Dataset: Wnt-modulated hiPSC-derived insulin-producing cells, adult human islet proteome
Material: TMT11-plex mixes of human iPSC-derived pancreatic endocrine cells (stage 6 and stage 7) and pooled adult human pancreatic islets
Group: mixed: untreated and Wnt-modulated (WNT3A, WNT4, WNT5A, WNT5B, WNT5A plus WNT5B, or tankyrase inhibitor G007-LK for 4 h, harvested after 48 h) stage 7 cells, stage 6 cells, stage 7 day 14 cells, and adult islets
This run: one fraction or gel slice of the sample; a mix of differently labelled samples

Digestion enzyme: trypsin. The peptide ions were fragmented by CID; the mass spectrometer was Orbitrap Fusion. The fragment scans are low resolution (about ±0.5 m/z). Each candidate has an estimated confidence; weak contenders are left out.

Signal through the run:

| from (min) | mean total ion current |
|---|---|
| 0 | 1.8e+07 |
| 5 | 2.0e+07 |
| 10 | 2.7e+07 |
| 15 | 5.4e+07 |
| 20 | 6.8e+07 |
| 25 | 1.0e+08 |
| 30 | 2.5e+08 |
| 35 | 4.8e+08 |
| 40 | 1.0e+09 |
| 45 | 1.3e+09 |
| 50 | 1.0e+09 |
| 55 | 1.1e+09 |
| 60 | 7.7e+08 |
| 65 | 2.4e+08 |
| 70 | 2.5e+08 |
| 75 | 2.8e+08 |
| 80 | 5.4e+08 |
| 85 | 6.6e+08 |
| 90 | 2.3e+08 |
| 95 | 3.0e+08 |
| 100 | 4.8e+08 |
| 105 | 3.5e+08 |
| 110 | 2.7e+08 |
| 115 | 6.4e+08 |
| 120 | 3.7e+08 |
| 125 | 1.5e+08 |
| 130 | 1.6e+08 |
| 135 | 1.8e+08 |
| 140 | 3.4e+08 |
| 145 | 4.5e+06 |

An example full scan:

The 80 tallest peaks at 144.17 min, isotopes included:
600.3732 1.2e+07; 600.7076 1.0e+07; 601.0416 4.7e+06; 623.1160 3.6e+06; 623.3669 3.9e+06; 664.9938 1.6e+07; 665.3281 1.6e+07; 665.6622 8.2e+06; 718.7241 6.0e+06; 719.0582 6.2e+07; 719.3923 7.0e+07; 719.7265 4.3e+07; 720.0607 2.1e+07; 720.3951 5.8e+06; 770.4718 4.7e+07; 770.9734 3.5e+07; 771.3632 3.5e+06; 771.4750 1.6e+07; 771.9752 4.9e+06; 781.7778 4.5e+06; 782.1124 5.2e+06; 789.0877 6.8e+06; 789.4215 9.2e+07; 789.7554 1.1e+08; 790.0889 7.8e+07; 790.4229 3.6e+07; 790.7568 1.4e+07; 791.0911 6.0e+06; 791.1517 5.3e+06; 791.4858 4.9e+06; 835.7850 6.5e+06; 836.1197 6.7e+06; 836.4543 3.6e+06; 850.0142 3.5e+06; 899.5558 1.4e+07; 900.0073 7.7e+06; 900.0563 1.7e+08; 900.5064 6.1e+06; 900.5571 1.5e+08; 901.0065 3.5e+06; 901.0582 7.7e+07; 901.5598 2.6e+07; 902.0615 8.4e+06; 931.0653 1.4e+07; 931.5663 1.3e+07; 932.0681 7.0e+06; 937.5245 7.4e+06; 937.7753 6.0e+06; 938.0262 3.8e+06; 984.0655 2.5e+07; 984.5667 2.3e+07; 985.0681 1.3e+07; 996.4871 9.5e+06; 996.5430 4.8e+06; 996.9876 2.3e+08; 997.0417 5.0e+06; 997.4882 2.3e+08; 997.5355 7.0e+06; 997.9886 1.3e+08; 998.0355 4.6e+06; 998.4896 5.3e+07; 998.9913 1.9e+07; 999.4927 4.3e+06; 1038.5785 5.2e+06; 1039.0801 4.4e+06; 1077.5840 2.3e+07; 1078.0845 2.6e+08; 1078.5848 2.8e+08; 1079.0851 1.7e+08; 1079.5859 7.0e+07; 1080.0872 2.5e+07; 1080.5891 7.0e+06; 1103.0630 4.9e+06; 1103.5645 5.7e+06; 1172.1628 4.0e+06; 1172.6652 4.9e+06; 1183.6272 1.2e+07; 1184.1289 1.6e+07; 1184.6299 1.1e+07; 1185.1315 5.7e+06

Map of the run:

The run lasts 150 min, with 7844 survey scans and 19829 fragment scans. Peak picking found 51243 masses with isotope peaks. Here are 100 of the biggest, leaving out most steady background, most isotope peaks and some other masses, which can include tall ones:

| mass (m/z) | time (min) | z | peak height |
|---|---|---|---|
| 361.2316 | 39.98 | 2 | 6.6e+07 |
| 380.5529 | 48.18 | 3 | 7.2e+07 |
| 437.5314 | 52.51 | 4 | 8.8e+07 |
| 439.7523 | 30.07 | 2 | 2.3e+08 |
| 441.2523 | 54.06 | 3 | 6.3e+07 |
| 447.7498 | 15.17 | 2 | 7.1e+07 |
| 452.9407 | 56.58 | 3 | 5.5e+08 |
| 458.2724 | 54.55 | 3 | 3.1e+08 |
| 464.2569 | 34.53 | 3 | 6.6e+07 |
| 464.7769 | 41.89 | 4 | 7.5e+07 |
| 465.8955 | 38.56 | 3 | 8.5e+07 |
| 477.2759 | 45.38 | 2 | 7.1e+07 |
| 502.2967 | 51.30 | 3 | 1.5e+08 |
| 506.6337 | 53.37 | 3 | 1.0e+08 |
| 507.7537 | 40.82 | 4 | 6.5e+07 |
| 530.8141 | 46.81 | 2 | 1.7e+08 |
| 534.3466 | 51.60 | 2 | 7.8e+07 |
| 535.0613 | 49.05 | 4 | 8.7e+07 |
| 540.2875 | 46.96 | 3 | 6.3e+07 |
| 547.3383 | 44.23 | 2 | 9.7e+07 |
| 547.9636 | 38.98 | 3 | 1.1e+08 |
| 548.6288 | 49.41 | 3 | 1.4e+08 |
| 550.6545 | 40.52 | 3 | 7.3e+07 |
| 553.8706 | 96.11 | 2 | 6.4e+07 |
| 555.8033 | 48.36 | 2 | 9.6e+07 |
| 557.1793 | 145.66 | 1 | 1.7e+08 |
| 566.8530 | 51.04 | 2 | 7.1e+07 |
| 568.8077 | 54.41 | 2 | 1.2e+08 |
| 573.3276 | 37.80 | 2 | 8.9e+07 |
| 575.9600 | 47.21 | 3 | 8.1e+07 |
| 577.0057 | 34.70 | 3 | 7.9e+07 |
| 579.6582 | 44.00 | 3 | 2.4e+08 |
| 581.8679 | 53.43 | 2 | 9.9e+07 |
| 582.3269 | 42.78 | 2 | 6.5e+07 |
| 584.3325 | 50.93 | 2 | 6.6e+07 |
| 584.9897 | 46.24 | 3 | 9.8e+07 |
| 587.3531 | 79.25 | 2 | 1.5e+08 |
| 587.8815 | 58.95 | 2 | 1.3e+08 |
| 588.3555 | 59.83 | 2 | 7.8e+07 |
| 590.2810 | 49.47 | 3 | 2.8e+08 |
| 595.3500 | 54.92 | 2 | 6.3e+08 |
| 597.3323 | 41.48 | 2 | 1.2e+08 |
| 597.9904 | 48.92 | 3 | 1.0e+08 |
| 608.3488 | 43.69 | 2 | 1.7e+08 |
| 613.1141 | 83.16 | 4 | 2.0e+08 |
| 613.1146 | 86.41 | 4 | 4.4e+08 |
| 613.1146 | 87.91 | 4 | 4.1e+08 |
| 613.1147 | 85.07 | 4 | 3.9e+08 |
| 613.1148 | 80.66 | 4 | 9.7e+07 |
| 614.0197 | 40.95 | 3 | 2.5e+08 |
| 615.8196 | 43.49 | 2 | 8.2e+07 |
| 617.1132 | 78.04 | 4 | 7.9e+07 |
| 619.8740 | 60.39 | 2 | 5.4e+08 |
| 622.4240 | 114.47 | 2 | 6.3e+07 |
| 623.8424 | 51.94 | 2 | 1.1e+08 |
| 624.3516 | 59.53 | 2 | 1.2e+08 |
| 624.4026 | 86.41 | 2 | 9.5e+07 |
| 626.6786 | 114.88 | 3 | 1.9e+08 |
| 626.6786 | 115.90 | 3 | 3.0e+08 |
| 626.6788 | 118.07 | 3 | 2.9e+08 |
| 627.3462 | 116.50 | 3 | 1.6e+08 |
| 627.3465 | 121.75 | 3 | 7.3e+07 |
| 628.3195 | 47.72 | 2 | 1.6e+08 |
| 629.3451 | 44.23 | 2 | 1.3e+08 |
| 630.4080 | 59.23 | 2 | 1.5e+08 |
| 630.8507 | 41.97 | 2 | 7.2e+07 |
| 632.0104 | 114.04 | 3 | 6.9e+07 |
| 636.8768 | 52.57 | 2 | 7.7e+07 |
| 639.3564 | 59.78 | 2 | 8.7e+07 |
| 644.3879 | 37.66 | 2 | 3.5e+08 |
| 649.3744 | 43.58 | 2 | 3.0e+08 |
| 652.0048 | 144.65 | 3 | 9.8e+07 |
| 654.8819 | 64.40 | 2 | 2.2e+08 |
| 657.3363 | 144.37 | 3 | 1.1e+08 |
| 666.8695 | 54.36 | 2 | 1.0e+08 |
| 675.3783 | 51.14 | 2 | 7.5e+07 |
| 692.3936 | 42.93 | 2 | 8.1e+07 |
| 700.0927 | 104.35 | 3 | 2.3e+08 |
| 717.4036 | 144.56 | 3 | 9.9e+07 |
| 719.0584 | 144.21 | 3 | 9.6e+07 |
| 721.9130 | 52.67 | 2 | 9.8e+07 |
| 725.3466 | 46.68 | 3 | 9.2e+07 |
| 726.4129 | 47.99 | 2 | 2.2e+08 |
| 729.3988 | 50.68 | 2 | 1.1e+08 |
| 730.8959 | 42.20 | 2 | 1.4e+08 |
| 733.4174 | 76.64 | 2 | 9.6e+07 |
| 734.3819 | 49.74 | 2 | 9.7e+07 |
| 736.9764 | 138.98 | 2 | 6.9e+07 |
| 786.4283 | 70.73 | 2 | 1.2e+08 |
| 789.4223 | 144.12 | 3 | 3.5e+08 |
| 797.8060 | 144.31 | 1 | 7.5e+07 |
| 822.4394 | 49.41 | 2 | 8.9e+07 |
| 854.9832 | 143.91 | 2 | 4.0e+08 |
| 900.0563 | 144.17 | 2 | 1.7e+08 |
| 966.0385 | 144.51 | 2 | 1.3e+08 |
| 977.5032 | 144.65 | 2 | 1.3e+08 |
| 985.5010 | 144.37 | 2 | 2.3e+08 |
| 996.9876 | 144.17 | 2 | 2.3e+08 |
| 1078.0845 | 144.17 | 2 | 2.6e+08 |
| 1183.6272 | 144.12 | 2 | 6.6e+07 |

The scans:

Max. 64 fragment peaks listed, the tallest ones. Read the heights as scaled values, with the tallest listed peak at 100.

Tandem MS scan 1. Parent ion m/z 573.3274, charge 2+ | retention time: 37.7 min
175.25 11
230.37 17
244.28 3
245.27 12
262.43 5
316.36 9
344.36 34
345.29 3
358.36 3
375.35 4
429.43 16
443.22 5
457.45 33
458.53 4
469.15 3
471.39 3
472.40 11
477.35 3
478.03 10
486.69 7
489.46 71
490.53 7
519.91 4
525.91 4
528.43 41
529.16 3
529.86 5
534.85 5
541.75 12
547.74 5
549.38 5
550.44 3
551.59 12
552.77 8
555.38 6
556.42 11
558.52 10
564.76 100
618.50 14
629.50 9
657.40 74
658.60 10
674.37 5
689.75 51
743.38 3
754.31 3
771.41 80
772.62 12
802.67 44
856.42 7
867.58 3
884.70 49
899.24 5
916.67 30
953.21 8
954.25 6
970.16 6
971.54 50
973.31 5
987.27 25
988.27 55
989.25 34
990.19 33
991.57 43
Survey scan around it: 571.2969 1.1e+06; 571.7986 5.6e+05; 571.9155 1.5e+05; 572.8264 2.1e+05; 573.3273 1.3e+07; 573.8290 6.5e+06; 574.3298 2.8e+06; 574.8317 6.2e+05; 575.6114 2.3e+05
Fragment matches:
  175.25 y1
  244.28 y2-H2O
  245.27 y2-NH3 or y4++
  262.43 y2
  316.36 a1
  344.36 b1
  358.36 y3-NH3
  375.35 y3
  429.43 a2
  457.45 b2
  458.53 b2 isotope
  471.39 y4-H2O
  472.40 y4-NH3
  489.46 y4
  490.53 y4 isotope
  528.43 b3
  564.76 precursor-H2O++
  618.50 y5
  629.50 a4
  657.40 b4
  689.75 y6
  771.41 b5
  802.67 y7
  867.58 b6-NH3
  884.70 b6
  971.54 b7
Putative peptide: [TMT6plex]-NLAENISR (confidence 0.99)

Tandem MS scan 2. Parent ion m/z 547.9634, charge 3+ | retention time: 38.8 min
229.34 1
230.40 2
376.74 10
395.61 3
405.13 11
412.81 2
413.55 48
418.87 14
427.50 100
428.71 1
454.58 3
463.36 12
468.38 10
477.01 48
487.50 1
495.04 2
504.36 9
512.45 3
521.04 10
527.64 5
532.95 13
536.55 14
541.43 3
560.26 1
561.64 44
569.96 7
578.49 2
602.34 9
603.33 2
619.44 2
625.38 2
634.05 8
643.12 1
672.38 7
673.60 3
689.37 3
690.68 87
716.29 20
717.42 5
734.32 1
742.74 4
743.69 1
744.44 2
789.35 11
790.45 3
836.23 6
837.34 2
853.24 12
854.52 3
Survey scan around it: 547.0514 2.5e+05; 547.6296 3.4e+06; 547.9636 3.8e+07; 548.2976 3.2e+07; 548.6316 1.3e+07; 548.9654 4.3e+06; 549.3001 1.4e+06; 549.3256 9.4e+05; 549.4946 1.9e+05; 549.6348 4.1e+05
Fragment matches:
  395.61 y5++
  427.50 b5++
  477.01 b6++
  504.36 y2
  521.04 y7++
  541.43 b7++
  561.64 y3
  569.96 b8++
  602.34 b3
  603.33 b3 isotope
  634.05 b9++
  672.38 y4-H2O
  690.68 y4
  716.29 b4
  717.42 b4 isotope
  789.35 y5
  790.45 y5 isotope
  853.24 b5
Putative peptide: [TMT6plex]-GWENHVEGQK[TMT6plex] (confidence 0.99)

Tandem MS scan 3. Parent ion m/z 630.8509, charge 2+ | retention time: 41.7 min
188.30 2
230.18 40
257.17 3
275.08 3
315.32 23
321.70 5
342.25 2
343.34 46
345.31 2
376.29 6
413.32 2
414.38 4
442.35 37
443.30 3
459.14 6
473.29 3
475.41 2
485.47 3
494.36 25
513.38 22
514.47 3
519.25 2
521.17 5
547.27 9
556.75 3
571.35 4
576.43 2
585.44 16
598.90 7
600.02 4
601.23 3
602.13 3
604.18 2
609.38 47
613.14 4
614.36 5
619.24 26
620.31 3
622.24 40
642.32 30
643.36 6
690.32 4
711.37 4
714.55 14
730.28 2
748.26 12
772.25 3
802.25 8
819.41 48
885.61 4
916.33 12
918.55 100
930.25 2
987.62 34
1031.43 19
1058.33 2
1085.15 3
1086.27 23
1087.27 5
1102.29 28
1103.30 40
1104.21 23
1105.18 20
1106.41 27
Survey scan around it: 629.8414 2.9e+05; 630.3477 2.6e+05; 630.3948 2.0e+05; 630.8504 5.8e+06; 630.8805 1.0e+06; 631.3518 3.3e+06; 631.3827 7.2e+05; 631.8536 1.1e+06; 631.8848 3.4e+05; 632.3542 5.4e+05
Fragment matches:
  230.18 y4++
  257.17 y2-NH3
  315.32 a1
  343.34 b1
  345.31 y3
  414.38 a2
  442.35 b2
  443.30 b2 isotope
  459.14 y4
  485.47 a3
  513.38 b3
  514.47 b3 isotope
  619.24 y5
  620.31 y5 isotope
  622.24 precursor-H2O++
  642.32 b4
  643.36 b4 isotope
  730.28 y6-H2O
  748.26 y6
  802.25 b5 or y7-NH3
  819.41 y7
  916.33 b6
  918.55 y8
  987.62 b7
Putative peptide: [TMT6plex]-IVAEC[Carbamidomethyl]NAVR (confidence 0.99)

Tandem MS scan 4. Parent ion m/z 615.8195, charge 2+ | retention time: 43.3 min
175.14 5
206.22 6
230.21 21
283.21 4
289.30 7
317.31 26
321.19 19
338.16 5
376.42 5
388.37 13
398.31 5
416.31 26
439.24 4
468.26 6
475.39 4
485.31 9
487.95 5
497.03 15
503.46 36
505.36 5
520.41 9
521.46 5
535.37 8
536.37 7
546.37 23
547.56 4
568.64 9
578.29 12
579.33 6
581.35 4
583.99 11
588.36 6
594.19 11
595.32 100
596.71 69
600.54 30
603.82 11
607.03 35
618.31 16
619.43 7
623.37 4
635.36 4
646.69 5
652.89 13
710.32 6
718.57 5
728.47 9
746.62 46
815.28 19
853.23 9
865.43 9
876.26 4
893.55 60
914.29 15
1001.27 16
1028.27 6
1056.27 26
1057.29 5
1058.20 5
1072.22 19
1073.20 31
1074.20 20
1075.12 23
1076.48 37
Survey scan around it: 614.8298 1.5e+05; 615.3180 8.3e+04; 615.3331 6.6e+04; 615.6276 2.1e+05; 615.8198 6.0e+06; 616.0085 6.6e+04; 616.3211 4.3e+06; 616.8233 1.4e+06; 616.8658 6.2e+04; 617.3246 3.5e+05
Fragment matches:
  175.14 y1
  289.30 a1
  317.31 b1
  321.19 y2-NH3
  338.16 y2
  388.37 a2
  398.31 b2-H2O
  416.31 b2
  468.26 y3-NH3
  475.39 a3
  485.31 y3 or b3-H2O
  503.46 b3
  607.03 precursor-H2O++
  618.31 b4
  619.43 b4 isotope
  710.32 y5-H2O
  728.47 y5
  746.62 b5
  815.28 y6
  893.55 b6
  914.29 y7
Putative peptide: [TMT6plex]-SVSDQFYR (confidence 0.99)

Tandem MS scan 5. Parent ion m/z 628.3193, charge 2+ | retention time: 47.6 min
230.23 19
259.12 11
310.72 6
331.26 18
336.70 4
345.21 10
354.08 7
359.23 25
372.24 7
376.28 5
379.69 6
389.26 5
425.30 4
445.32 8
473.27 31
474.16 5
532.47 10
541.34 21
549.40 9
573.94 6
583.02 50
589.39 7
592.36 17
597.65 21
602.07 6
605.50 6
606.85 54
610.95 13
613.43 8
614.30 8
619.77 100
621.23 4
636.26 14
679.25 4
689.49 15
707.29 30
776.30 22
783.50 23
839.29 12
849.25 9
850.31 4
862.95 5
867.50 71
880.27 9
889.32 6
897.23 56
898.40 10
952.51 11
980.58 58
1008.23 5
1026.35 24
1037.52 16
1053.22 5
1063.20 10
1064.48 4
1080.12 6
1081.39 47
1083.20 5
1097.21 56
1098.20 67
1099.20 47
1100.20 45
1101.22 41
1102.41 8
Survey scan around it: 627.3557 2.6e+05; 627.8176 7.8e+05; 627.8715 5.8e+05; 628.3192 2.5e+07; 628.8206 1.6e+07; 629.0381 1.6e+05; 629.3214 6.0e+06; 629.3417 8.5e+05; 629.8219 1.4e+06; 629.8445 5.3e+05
Fragment matches:
  259.12 y2-NH3
  331.26 a1
  359.23 b1
  372.24 y3-NH3
  389.26 y3
  445.32 a2
  473.27 b2
  474.16 b2 isotope
  549.40 y4
  592.36 a3
  636.26 y5
  689.49 b4-H2O
  707.29 b4
  783.50 y6
  849.25 b5-H2O
  867.50 b5
  897.23 y7
  898.40 y7 isotope
  952.51 a6
  980.58 b6
  1064.48 b7-NH3
  1081.39 b7
Putative peptide: [TMT6plex]-ENFSC[Carbamidomethyl]LTR (confidence 0.99)

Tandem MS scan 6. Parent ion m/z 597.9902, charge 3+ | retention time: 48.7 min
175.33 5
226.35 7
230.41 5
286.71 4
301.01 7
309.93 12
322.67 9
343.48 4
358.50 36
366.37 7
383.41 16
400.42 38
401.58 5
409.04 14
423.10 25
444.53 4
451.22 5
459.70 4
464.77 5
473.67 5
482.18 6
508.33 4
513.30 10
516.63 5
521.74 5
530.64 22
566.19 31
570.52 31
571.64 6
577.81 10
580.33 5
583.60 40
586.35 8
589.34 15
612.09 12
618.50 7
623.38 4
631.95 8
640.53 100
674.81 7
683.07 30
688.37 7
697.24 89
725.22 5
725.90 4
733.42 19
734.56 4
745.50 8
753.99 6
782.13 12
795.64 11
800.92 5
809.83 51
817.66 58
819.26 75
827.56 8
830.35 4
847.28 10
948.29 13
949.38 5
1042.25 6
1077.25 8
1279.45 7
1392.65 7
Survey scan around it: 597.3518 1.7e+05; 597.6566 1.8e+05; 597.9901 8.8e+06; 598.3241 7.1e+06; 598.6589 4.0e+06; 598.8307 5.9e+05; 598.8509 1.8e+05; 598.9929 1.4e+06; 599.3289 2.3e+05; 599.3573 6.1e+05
Fragment matches:
  358.50 b4++
  400.42 y3
  401.58 y3 isotope
  423.10 b5++
  513.30 y4
  530.64 b7++ or y9-H2O++
  570.52 y5
  571.64 y5 isotope
  612.09 b8++
  640.53 b9++
  674.81 y11++
  697.24 b10++
  725.22 y12++
  733.42 y6
  734.56 y6 isotope
  745.50 b11++
  809.83 b12++
  827.56 b5-NH3
  847.28 y7
  948.29 y8
  949.38 y8 isotope
  1392.65 b10
Putative peptide: [TMT6plex]-LTRDETNYGIPQR (confidence 0.99)

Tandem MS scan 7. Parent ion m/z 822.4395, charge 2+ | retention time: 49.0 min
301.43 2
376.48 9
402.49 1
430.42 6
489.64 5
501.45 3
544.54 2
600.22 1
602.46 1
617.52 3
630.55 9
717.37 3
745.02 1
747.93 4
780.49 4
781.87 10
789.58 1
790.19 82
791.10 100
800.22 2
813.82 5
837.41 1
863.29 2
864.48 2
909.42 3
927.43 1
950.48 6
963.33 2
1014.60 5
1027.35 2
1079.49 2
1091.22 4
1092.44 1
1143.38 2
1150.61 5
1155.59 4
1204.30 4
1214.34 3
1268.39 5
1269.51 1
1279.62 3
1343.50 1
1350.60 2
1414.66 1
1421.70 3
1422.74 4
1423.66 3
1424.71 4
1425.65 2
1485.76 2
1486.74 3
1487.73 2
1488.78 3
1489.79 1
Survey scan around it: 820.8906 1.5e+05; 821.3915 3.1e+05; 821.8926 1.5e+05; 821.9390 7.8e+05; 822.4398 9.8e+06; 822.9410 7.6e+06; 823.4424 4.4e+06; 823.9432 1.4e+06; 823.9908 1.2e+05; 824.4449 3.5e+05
Fragment matches:
  376.48 y1
  430.42 b2
  489.64 y2
  501.45 b3
  617.52 y3
  630.55 b4
  717.37 b5
  780.49 y4
  864.48 b6
  1014.60 y6
  1155.59 b8
Putative peptide: [TMT6plex]-AEAESM[Oxidation]YQIK[TMT6plex] (confidence 0.99)

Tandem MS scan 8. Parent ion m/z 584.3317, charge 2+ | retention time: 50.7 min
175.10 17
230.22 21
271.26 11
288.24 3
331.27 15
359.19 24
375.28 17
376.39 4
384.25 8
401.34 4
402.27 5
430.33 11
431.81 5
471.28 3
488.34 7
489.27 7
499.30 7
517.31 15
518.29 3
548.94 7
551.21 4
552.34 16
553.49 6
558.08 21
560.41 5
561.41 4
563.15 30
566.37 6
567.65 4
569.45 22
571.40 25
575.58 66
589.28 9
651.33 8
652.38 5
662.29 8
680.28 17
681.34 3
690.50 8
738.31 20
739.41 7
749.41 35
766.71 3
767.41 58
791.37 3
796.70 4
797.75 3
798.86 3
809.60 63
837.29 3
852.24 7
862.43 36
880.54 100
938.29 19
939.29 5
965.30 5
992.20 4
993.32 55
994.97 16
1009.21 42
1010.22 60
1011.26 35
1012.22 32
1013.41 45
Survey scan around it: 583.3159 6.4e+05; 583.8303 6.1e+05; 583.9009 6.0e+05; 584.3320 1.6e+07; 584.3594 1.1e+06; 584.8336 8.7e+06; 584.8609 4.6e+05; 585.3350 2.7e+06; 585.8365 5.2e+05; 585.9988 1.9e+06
Fragment matches:
  175.10 y1
  271.26 y2-NH3
  288.24 y2
  331.27 a1
  359.19 b1
  384.25 y3-NH3
  401.34 y3
  402.27 a2
  430.33 b2
  471.28 y4-NH3
  488.34 y4
  499.30 b3-H2O
  517.31 b3
  518.29 b3 isotope
  575.58 precursor-H2O++
  651.33 y5
  662.29 b4-H2O
  680.28 b4
  681.34 b4 isotope
  738.31 y6
  749.41 b5-H2O
  767.41 b5
  791.37 y7-H2O
  809.60 y7
  862.43 b6-H2O
  880.54 b6
  993.32 b7
Putative peptide: [TMT6plex]-EASYSLIR (confidence 0.99)

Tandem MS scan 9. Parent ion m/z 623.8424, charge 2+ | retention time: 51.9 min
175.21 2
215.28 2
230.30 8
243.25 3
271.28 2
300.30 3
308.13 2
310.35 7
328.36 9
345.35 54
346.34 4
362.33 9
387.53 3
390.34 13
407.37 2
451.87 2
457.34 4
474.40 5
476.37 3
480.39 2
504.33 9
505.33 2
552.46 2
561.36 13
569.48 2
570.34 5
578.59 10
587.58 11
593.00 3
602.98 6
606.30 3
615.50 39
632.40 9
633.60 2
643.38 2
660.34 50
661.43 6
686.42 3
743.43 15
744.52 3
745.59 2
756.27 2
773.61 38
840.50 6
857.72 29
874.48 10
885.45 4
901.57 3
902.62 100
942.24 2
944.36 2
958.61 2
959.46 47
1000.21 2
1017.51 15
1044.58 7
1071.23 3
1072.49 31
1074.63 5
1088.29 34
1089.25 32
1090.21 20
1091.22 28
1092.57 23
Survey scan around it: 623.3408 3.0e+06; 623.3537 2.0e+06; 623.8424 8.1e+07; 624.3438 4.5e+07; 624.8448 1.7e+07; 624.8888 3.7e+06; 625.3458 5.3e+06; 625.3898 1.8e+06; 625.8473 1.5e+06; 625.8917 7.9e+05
Fragment matches:
  175.21 y1
  271.28 y2-NH3
  328.36 y3-NH3
  345.35 y3
  362.33 a1
  390.34 b1
  457.34 y4-NH3
  474.40 y4
  476.37 a2
  504.33 b2
  505.33 b2 isotope
  561.36 b3
  569.48 y5-H2O
  570.34 y5-NH3
  587.58 y5
  632.40 a4
  643.38 b4-NH3
  660.34 b4
  661.43 b4 isotope
  686.42 y6
  743.43 y7
  744.52 y7 isotope
  773.61 b5
  840.50 y8-NH3
  857.72 y8
  874.48 a6
  885.45 b6-NH3
  902.62 b6
  959.46 b7
  1044.58 a8
  1072.49 b8
Putative peptide: [TMT6plex]-C[Carbamidomethyl]NGVLEGIR (confidence 0.99)

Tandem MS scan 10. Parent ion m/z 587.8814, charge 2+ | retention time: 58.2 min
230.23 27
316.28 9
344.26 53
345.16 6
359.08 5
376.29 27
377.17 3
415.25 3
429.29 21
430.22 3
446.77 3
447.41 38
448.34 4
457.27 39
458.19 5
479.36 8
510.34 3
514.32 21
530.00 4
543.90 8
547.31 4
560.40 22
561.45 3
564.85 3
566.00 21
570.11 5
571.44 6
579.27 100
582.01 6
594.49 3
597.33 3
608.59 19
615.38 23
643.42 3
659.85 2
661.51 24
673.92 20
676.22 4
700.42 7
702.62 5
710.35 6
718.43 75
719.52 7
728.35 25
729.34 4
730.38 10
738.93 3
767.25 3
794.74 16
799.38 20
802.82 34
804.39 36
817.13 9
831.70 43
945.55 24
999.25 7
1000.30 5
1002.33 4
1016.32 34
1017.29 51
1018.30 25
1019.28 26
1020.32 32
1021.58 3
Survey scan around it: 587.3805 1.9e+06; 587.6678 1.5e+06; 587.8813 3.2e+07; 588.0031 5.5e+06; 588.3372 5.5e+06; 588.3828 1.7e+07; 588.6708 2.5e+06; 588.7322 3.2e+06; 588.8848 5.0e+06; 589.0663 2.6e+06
Fragment matches:
  316.28 a1
  344.26 b1
  376.29 y1
  377.17 y1 isotope
  429.29 a2 or y2-H2O
  447.41 y2
  448.34 y2 isotope
  457.27 b2
  458.19 b2 isotope
  514.32 b3
  560.40 y3
  561.45 y3 isotope
  579.27 precursor-H2O++
  597.33 b4-H2O
  615.38 b4
  643.42 y4-H2O
  661.51 y4
  718.43 y5
  719.52 y5 isotope
  728.35 b5
  729.34 b5 isotope
  799.38 b6
  831.70 y6
Putative peptide: [TMT6plex]-NLGTIAK[TMT6plex] (confidence 0.99)

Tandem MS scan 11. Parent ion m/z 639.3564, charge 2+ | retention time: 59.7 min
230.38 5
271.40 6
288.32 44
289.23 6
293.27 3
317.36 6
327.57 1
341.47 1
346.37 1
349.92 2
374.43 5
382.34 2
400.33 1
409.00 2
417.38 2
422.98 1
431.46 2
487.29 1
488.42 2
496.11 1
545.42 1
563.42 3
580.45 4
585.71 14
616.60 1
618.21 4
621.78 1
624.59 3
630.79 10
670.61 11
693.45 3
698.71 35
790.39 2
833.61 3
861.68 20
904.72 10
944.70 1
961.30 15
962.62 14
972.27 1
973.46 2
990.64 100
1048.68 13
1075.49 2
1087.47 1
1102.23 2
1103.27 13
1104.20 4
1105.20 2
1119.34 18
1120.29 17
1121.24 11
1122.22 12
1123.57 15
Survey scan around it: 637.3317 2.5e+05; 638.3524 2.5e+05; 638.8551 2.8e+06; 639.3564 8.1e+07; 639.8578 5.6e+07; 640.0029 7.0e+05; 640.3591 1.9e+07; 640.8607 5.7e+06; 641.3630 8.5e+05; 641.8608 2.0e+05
Fragment matches:
  271.40 y2-NH3
  288.32 y2
  317.36 b1
  374.43 b2
  563.42 y4-NH3
  580.45 y4
  585.71 b4
  630.79 precursor-H2O++
  670.61 a5
  693.45 y5
  698.71 b5
  833.61 a6
  861.68 b6
  904.72 y7
  962.62 a7
  973.46 b7-NH3
  990.64 b7
Putative peptide: [TMT6plex]-SGPNIYELR (confidence 0.99)

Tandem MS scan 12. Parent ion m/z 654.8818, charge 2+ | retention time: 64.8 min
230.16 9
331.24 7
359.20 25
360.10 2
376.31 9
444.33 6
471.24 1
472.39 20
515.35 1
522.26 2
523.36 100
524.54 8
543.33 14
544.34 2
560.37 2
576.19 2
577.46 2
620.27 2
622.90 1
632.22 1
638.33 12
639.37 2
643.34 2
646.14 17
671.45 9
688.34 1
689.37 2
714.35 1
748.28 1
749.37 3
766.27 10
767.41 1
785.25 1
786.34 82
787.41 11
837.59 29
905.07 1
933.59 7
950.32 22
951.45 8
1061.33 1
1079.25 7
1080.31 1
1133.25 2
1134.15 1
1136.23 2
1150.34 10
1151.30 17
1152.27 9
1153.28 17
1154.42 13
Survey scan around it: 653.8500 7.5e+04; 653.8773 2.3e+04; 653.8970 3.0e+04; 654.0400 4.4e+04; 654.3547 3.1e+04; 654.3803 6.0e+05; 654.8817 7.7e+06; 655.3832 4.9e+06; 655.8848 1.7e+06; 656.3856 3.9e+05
Fragment matches:
  331.24 a1
  359.20 b1
  360.10 b1 isotope
  376.31 y1
  444.33 a2
  472.39 b2
  523.36 y2
  524.54 y2 isotope
  543.33 b3
  544.34 b3 isotope
  638.33 y3
  639.37 y3 isotope
  646.14 precursor-H2O++
  671.45 b4
  749.37 y4-NH3
  766.27 y4
  767.41 y4 isotope
  786.34 b5
  787.41 b5 isotope
  837.59 y5
  950.32 y6
  951.45 y6 isotope
Putative peptide: [TMT6plex]-EIAQDFK[TMT6plex] (confidence 0.99)

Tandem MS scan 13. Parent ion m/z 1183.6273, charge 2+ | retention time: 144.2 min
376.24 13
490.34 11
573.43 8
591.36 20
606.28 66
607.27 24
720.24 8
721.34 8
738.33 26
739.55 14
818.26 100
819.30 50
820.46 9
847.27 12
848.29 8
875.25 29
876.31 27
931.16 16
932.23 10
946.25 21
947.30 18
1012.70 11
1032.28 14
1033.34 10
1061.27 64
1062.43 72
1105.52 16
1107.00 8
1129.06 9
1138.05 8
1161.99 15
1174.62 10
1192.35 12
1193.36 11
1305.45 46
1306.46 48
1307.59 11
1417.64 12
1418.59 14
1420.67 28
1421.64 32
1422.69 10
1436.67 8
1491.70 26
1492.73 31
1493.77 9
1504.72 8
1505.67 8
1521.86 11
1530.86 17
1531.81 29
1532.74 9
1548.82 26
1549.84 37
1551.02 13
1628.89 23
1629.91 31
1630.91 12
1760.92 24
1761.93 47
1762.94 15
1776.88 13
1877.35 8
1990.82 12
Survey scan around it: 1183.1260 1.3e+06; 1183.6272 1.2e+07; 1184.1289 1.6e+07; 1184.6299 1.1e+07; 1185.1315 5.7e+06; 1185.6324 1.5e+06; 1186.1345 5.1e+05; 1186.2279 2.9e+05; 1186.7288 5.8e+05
Fragment matches:
  376.24 y1
  490.34 b2
  573.43 b3-H2O
  591.36 b3
  606.28 y3
  607.27 y3 isotope
  720.24 b4-H2O
  738.33 b4
  818.26 y5
  819.30 y5 isotope
  875.25 b5
  946.25 b6
  1012.70 y15++
  1032.28 y7
  1033.34 y7 isotope
  1061.27 b7
  1192.35 y8
  1193.36 y8 isotope
  1305.45 y9
  1417.64 b10-H2O
  1420.67 y10
  1491.70 y11
  1530.86 b11-H2O
  1548.82 b11
  1628.89 y12
  1760.92 b13
  1990.82 b15
Putative peptide: [TMT6plex]-LFTFHADIC[Carbamidomethyl]TLPDTEK[TMT6plex] (confidence 0.99)

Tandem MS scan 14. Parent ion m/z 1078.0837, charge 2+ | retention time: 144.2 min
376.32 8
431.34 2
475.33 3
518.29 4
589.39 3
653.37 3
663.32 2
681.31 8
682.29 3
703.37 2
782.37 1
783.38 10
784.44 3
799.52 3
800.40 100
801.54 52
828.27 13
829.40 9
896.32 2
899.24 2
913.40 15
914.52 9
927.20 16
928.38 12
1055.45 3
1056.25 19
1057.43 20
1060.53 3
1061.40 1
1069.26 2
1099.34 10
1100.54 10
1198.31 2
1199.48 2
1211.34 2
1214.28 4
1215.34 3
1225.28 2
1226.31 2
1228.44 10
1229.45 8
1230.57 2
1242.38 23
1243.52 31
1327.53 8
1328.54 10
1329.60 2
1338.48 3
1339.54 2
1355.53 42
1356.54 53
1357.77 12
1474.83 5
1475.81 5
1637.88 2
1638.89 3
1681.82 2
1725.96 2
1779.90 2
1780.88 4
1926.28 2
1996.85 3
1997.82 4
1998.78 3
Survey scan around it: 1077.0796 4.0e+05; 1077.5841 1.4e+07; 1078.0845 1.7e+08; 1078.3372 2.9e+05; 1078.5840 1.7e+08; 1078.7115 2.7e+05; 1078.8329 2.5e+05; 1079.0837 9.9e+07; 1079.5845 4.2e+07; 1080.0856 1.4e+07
Fragment matches:
  376.32 y1
  475.33 y2
  518.29 b3
  589.39 y3
  681.31 b4
  682.29 b4 isotope
  703.37 y4
  782.37 y5-H2O
  783.38 y5-NH3
  784.44 y5-NH3 isotope
  800.40 y5
  801.54 y5 isotope
  828.27 b5
  829.40 b5 isotope
  896.32 y6-NH3
  899.24 a6
  913.40 y6
  914.52 y6 isotope
  927.20 b6
  928.38 b6 isotope
  1056.25 b7
  1099.34 y7
  1211.34 y8-NH3
  1228.44 y8
  1229.45 y8 isotope
  1242.38 b8
  1338.48 b9-NH3
  1339.54 b9-NH3 isotope
  1355.53 b9
  1474.83 y10
  1475.81 y10 isotope
  1779.90 b13
Putative peptide: [TMT6plex]-NSSYFVEWIPNNVK[TMT6plex] (confidence 0.99)

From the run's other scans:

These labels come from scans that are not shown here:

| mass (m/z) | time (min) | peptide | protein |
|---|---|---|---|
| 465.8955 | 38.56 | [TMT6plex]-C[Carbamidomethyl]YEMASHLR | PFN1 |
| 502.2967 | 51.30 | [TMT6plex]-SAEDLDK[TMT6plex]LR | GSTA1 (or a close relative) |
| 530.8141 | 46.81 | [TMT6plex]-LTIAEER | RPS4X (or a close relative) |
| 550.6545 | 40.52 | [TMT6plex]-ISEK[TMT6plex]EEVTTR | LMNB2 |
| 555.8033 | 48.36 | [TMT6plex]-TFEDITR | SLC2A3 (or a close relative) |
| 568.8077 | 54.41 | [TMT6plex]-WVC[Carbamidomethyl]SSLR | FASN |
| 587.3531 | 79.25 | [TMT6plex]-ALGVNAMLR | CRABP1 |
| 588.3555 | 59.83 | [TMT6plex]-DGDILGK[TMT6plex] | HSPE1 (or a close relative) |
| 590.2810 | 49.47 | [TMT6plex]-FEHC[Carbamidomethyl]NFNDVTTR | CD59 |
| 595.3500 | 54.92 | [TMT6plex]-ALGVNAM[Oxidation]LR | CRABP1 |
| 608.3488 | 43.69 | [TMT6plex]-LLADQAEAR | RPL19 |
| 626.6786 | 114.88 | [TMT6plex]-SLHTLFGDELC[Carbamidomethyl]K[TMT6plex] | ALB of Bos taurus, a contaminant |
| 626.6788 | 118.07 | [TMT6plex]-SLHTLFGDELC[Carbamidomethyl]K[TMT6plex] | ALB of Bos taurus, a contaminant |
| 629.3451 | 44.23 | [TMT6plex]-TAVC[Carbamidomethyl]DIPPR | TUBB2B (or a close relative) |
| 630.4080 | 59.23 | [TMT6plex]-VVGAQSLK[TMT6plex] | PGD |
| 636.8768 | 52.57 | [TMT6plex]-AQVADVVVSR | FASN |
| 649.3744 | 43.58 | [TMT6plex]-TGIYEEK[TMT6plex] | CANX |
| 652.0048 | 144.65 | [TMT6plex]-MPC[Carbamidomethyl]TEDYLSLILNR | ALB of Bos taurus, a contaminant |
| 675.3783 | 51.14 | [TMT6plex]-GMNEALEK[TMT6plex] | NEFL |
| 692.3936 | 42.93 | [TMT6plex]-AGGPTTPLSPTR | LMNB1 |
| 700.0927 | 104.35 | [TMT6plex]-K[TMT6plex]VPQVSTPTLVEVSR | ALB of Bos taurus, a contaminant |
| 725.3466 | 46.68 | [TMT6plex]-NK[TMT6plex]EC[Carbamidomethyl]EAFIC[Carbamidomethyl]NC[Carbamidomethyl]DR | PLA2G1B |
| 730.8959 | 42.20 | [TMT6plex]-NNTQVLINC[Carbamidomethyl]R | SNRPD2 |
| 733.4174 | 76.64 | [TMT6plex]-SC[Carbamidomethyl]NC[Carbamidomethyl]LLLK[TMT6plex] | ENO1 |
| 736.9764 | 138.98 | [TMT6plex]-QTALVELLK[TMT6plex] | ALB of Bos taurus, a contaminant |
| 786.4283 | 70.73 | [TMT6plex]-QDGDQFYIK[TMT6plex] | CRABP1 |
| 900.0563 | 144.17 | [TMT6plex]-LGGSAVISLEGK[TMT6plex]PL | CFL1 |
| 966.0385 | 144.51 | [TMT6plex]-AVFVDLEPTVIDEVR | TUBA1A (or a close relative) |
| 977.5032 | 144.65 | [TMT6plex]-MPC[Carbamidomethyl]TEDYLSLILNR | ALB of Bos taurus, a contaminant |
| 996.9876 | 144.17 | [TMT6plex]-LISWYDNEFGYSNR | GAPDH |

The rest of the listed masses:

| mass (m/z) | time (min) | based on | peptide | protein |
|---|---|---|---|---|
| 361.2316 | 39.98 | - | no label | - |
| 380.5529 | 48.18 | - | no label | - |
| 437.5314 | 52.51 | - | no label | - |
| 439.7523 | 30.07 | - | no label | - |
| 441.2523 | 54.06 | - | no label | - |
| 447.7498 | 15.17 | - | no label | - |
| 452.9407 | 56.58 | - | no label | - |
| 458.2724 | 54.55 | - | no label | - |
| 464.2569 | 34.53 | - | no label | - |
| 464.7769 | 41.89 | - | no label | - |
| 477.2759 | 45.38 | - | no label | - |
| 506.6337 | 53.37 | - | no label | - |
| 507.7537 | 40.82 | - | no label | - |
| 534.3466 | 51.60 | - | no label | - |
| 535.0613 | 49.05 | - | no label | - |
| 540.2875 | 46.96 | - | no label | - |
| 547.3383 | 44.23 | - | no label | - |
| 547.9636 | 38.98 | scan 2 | [TMT6plex]-GWENHVEGQK[TMT6plex] | DYNC1H1 |
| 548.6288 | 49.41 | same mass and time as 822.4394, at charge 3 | [TMT6plex]-AEAESM[Oxidation]YQIK[TMT6plex] | KRT8 (or a close relative) |
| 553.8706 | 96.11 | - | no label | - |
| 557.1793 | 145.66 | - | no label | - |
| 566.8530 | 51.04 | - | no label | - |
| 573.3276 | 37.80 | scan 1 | [TMT6plex]-NLAENISR | PYGB (or a close relative) |
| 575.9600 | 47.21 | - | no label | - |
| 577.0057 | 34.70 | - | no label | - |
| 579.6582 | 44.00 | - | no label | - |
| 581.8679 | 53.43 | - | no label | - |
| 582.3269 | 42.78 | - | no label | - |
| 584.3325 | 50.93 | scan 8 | [TMT6plex]-EASYSLIR | HP1BP3 |
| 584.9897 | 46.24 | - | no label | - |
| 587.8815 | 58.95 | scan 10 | [TMT6plex]-NLGTIAK[TMT6plex] | HSP90AB1 (or a close relative) |
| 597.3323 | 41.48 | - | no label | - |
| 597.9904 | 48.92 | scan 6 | [TMT6plex]-LTRDETNYGIPQR | RACK1 |
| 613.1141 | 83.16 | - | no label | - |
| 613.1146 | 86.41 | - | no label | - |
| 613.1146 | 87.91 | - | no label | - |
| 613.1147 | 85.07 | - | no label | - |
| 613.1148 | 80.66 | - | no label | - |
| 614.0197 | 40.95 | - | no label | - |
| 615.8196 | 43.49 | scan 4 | [TMT6plex]-SVSDQFYR | EIF5 |
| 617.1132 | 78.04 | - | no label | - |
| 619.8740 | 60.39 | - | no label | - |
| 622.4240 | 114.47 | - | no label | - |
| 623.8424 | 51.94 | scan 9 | [TMT6plex]-C[Carbamidomethyl]NGVLEGIR | MYH9 (or a close relative) |
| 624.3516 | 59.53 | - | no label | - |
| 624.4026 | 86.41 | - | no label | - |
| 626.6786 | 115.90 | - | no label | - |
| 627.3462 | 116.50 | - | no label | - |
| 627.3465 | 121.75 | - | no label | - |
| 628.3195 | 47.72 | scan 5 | [TMT6plex]-ENFSC[Carbamidomethyl]LTR | MDH1 |
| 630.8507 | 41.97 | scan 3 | [TMT6plex]-IVAEC[Carbamidomethyl]NAVR | CTNNA1 (or a close relative) |
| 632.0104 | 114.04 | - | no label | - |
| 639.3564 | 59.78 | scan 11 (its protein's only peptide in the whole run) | [TMT6plex]-SGPNIYELR | NIPSNAP2 (rests on one peptide) |
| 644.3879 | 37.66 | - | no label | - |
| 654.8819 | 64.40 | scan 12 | [TMT6plex]-EIAQDFK[TMT6plex] | H3-3A (or a close relative) |
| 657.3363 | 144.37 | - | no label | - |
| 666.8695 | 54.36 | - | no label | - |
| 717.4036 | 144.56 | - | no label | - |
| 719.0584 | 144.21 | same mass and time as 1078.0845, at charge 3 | [TMT6plex]-NSSYFVEWIPNNVK[TMT6plex] | TUBB2B (or a close relative) |
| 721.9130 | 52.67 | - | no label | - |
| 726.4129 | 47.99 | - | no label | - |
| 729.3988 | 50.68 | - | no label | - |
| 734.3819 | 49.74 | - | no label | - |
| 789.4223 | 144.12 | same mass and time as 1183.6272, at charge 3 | [TMT6plex]-LFTFHADIC[Carbamidomethyl]TLPDTEK[TMT6plex] | ALB of Bos taurus, a contaminant |
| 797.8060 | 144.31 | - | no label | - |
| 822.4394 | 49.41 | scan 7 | [TMT6plex]-AEAESM[Oxidation]YQIK[TMT6plex] | KRT8 (or a close relative) |
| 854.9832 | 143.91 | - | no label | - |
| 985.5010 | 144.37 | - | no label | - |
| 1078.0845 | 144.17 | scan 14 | [TMT6plex]-NSSYFVEWIPNNVK[TMT6plex] | TUBB2B (or a close relative) |
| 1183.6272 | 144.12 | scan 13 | [TMT6plex]-LFTFHADIC[Carbamidomethyl]TLPDTEK[TMT6plex] | ALB of Bos taurus, a contaminant |

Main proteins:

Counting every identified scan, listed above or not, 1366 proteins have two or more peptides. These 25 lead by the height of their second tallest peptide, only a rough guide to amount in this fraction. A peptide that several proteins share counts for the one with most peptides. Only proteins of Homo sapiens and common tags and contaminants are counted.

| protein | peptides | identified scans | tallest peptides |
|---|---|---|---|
| Albumin (ALB, P02769, Bos taurus), a common contaminant | 29 | 101 | 3.1e+08 2.9e+08 2.3e+08 |
| Tubulin beta-2B chain (TUBB2B, Q9BVA1) (or a close relative) | 7 | 9 | 2.6e+08 1.3e+08 3.5e+07 |
| Cellular retinoic acid-binding protein 1 (CRABP1, P29762) | 6 | 33 | 6.3e+08 1.2e+08 1.6e+06 |
| Lamin-B1 (LMNB1, P20700) | 6 | 19 | 8.1e+07 7.7e+07 4.4e+07 |
| Fatty acid synthase (FASN, P49327) | 13 | 14 | 1.2e+08 7.7e+07 3.1e+07 |
| Cytoplasmic dynein 1 heavy chain 1 (DYNC1H1, Q14204) | 23 | 31 | 1.1e+08 5.3e+07 2.9e+07 |
| Small ribosomal subunit protein uS4 (RPS9, P46781) | 3 | 4 | 1.0e+08 4.4e+07 4.5e+05 |
| Vimentin (VIM, P08670) | 12 | 17 | 6.1e+07 4.2e+07 1.3e+07 |
| Fructose-bisphosphate aldolase A (ALDOA, P04075) | 8 | 11 | 4.7e+07 4.0e+07 2.0e+07 |
| Glyceraldehyde-3-phosphate dehydrogenase (GAPDH, P04406) | 8 | 10 | 2.3e+08 3.6e+07 6.0e+06 |
| DNA-dependent protein kinase catalytic subunit (PRKDC, P78527) | 24 | 34 | 5.7e+07 3.3e+07 9.4e+06 |
| Myosin-9 (MYH9, P35579) | 19 | 27 | 1.1e+08 3.3e+07 2.0e+07 |
| Glutathione S-transferase A1 (GSTA1, P08263) (or a close relative) | 2 | 2 | 1.5e+08 3.3e+07 |
| Filamin-A (FLNA, P21333) | 18 | 22 | 4.0e+07 3.2e+07 2.5e+07 |
| Prohibitin-2 (PHB2, Q99623) | 5 | 11 | 4.9e+07 3.0e+07 2.5e+07 |
| 10 kDa heat shock protein, mitochondrial (HSPE1, P61604) | 2 | 3 | 7.8e+07 3.0e+07 |
| Histone H3.3 (H3-3A, P84243) (or a close relative) | 5 | 8 | 2.2e+08 2.9e+07 2.3e+07 |
| Pyruvate kinase PKM (PKM, P14618) | 9 | 17 | 4.7e+07 2.8e+07 2.6e+07 |
| T-complex protein 1 subunit theta (CCT8, P50990) | 5 | 8 | 2.9e+07 2.8e+07 1.4e+07 |
| Transketolase (TKT, P29401) | 8 | 10 | 6.2e+07 2.6e+07 7.2e+06 |
| 6-phosphogluconate dehydrogenase, decarboxylating (PGD, P52209) | 7 | 14 | 1.5e+08 2.4e+07 1.8e+07 |
| 14-3-3 protein epsilon (YWHAE, P62258) | 8 | 28 | 2.0e+08 2.3e+07 1.5e+07 |
| Neutral alpha-glucosidase AB (GANAB, Q14697) | 7 | 11 | 4.3e+07 2.1e+07 1.4e+07 |
| Dolichyl-diphosphooligosaccharide--protein glycosyltransferase subunit 1 (RPN1, P04843) | 4 | 4 | 2.2e+07 2.1e+07 6.0e+06 |
| Plectin (PLEC, Q15149) | 20 | 21 | 2.6e+07 2.0e+07 1.1e+07 |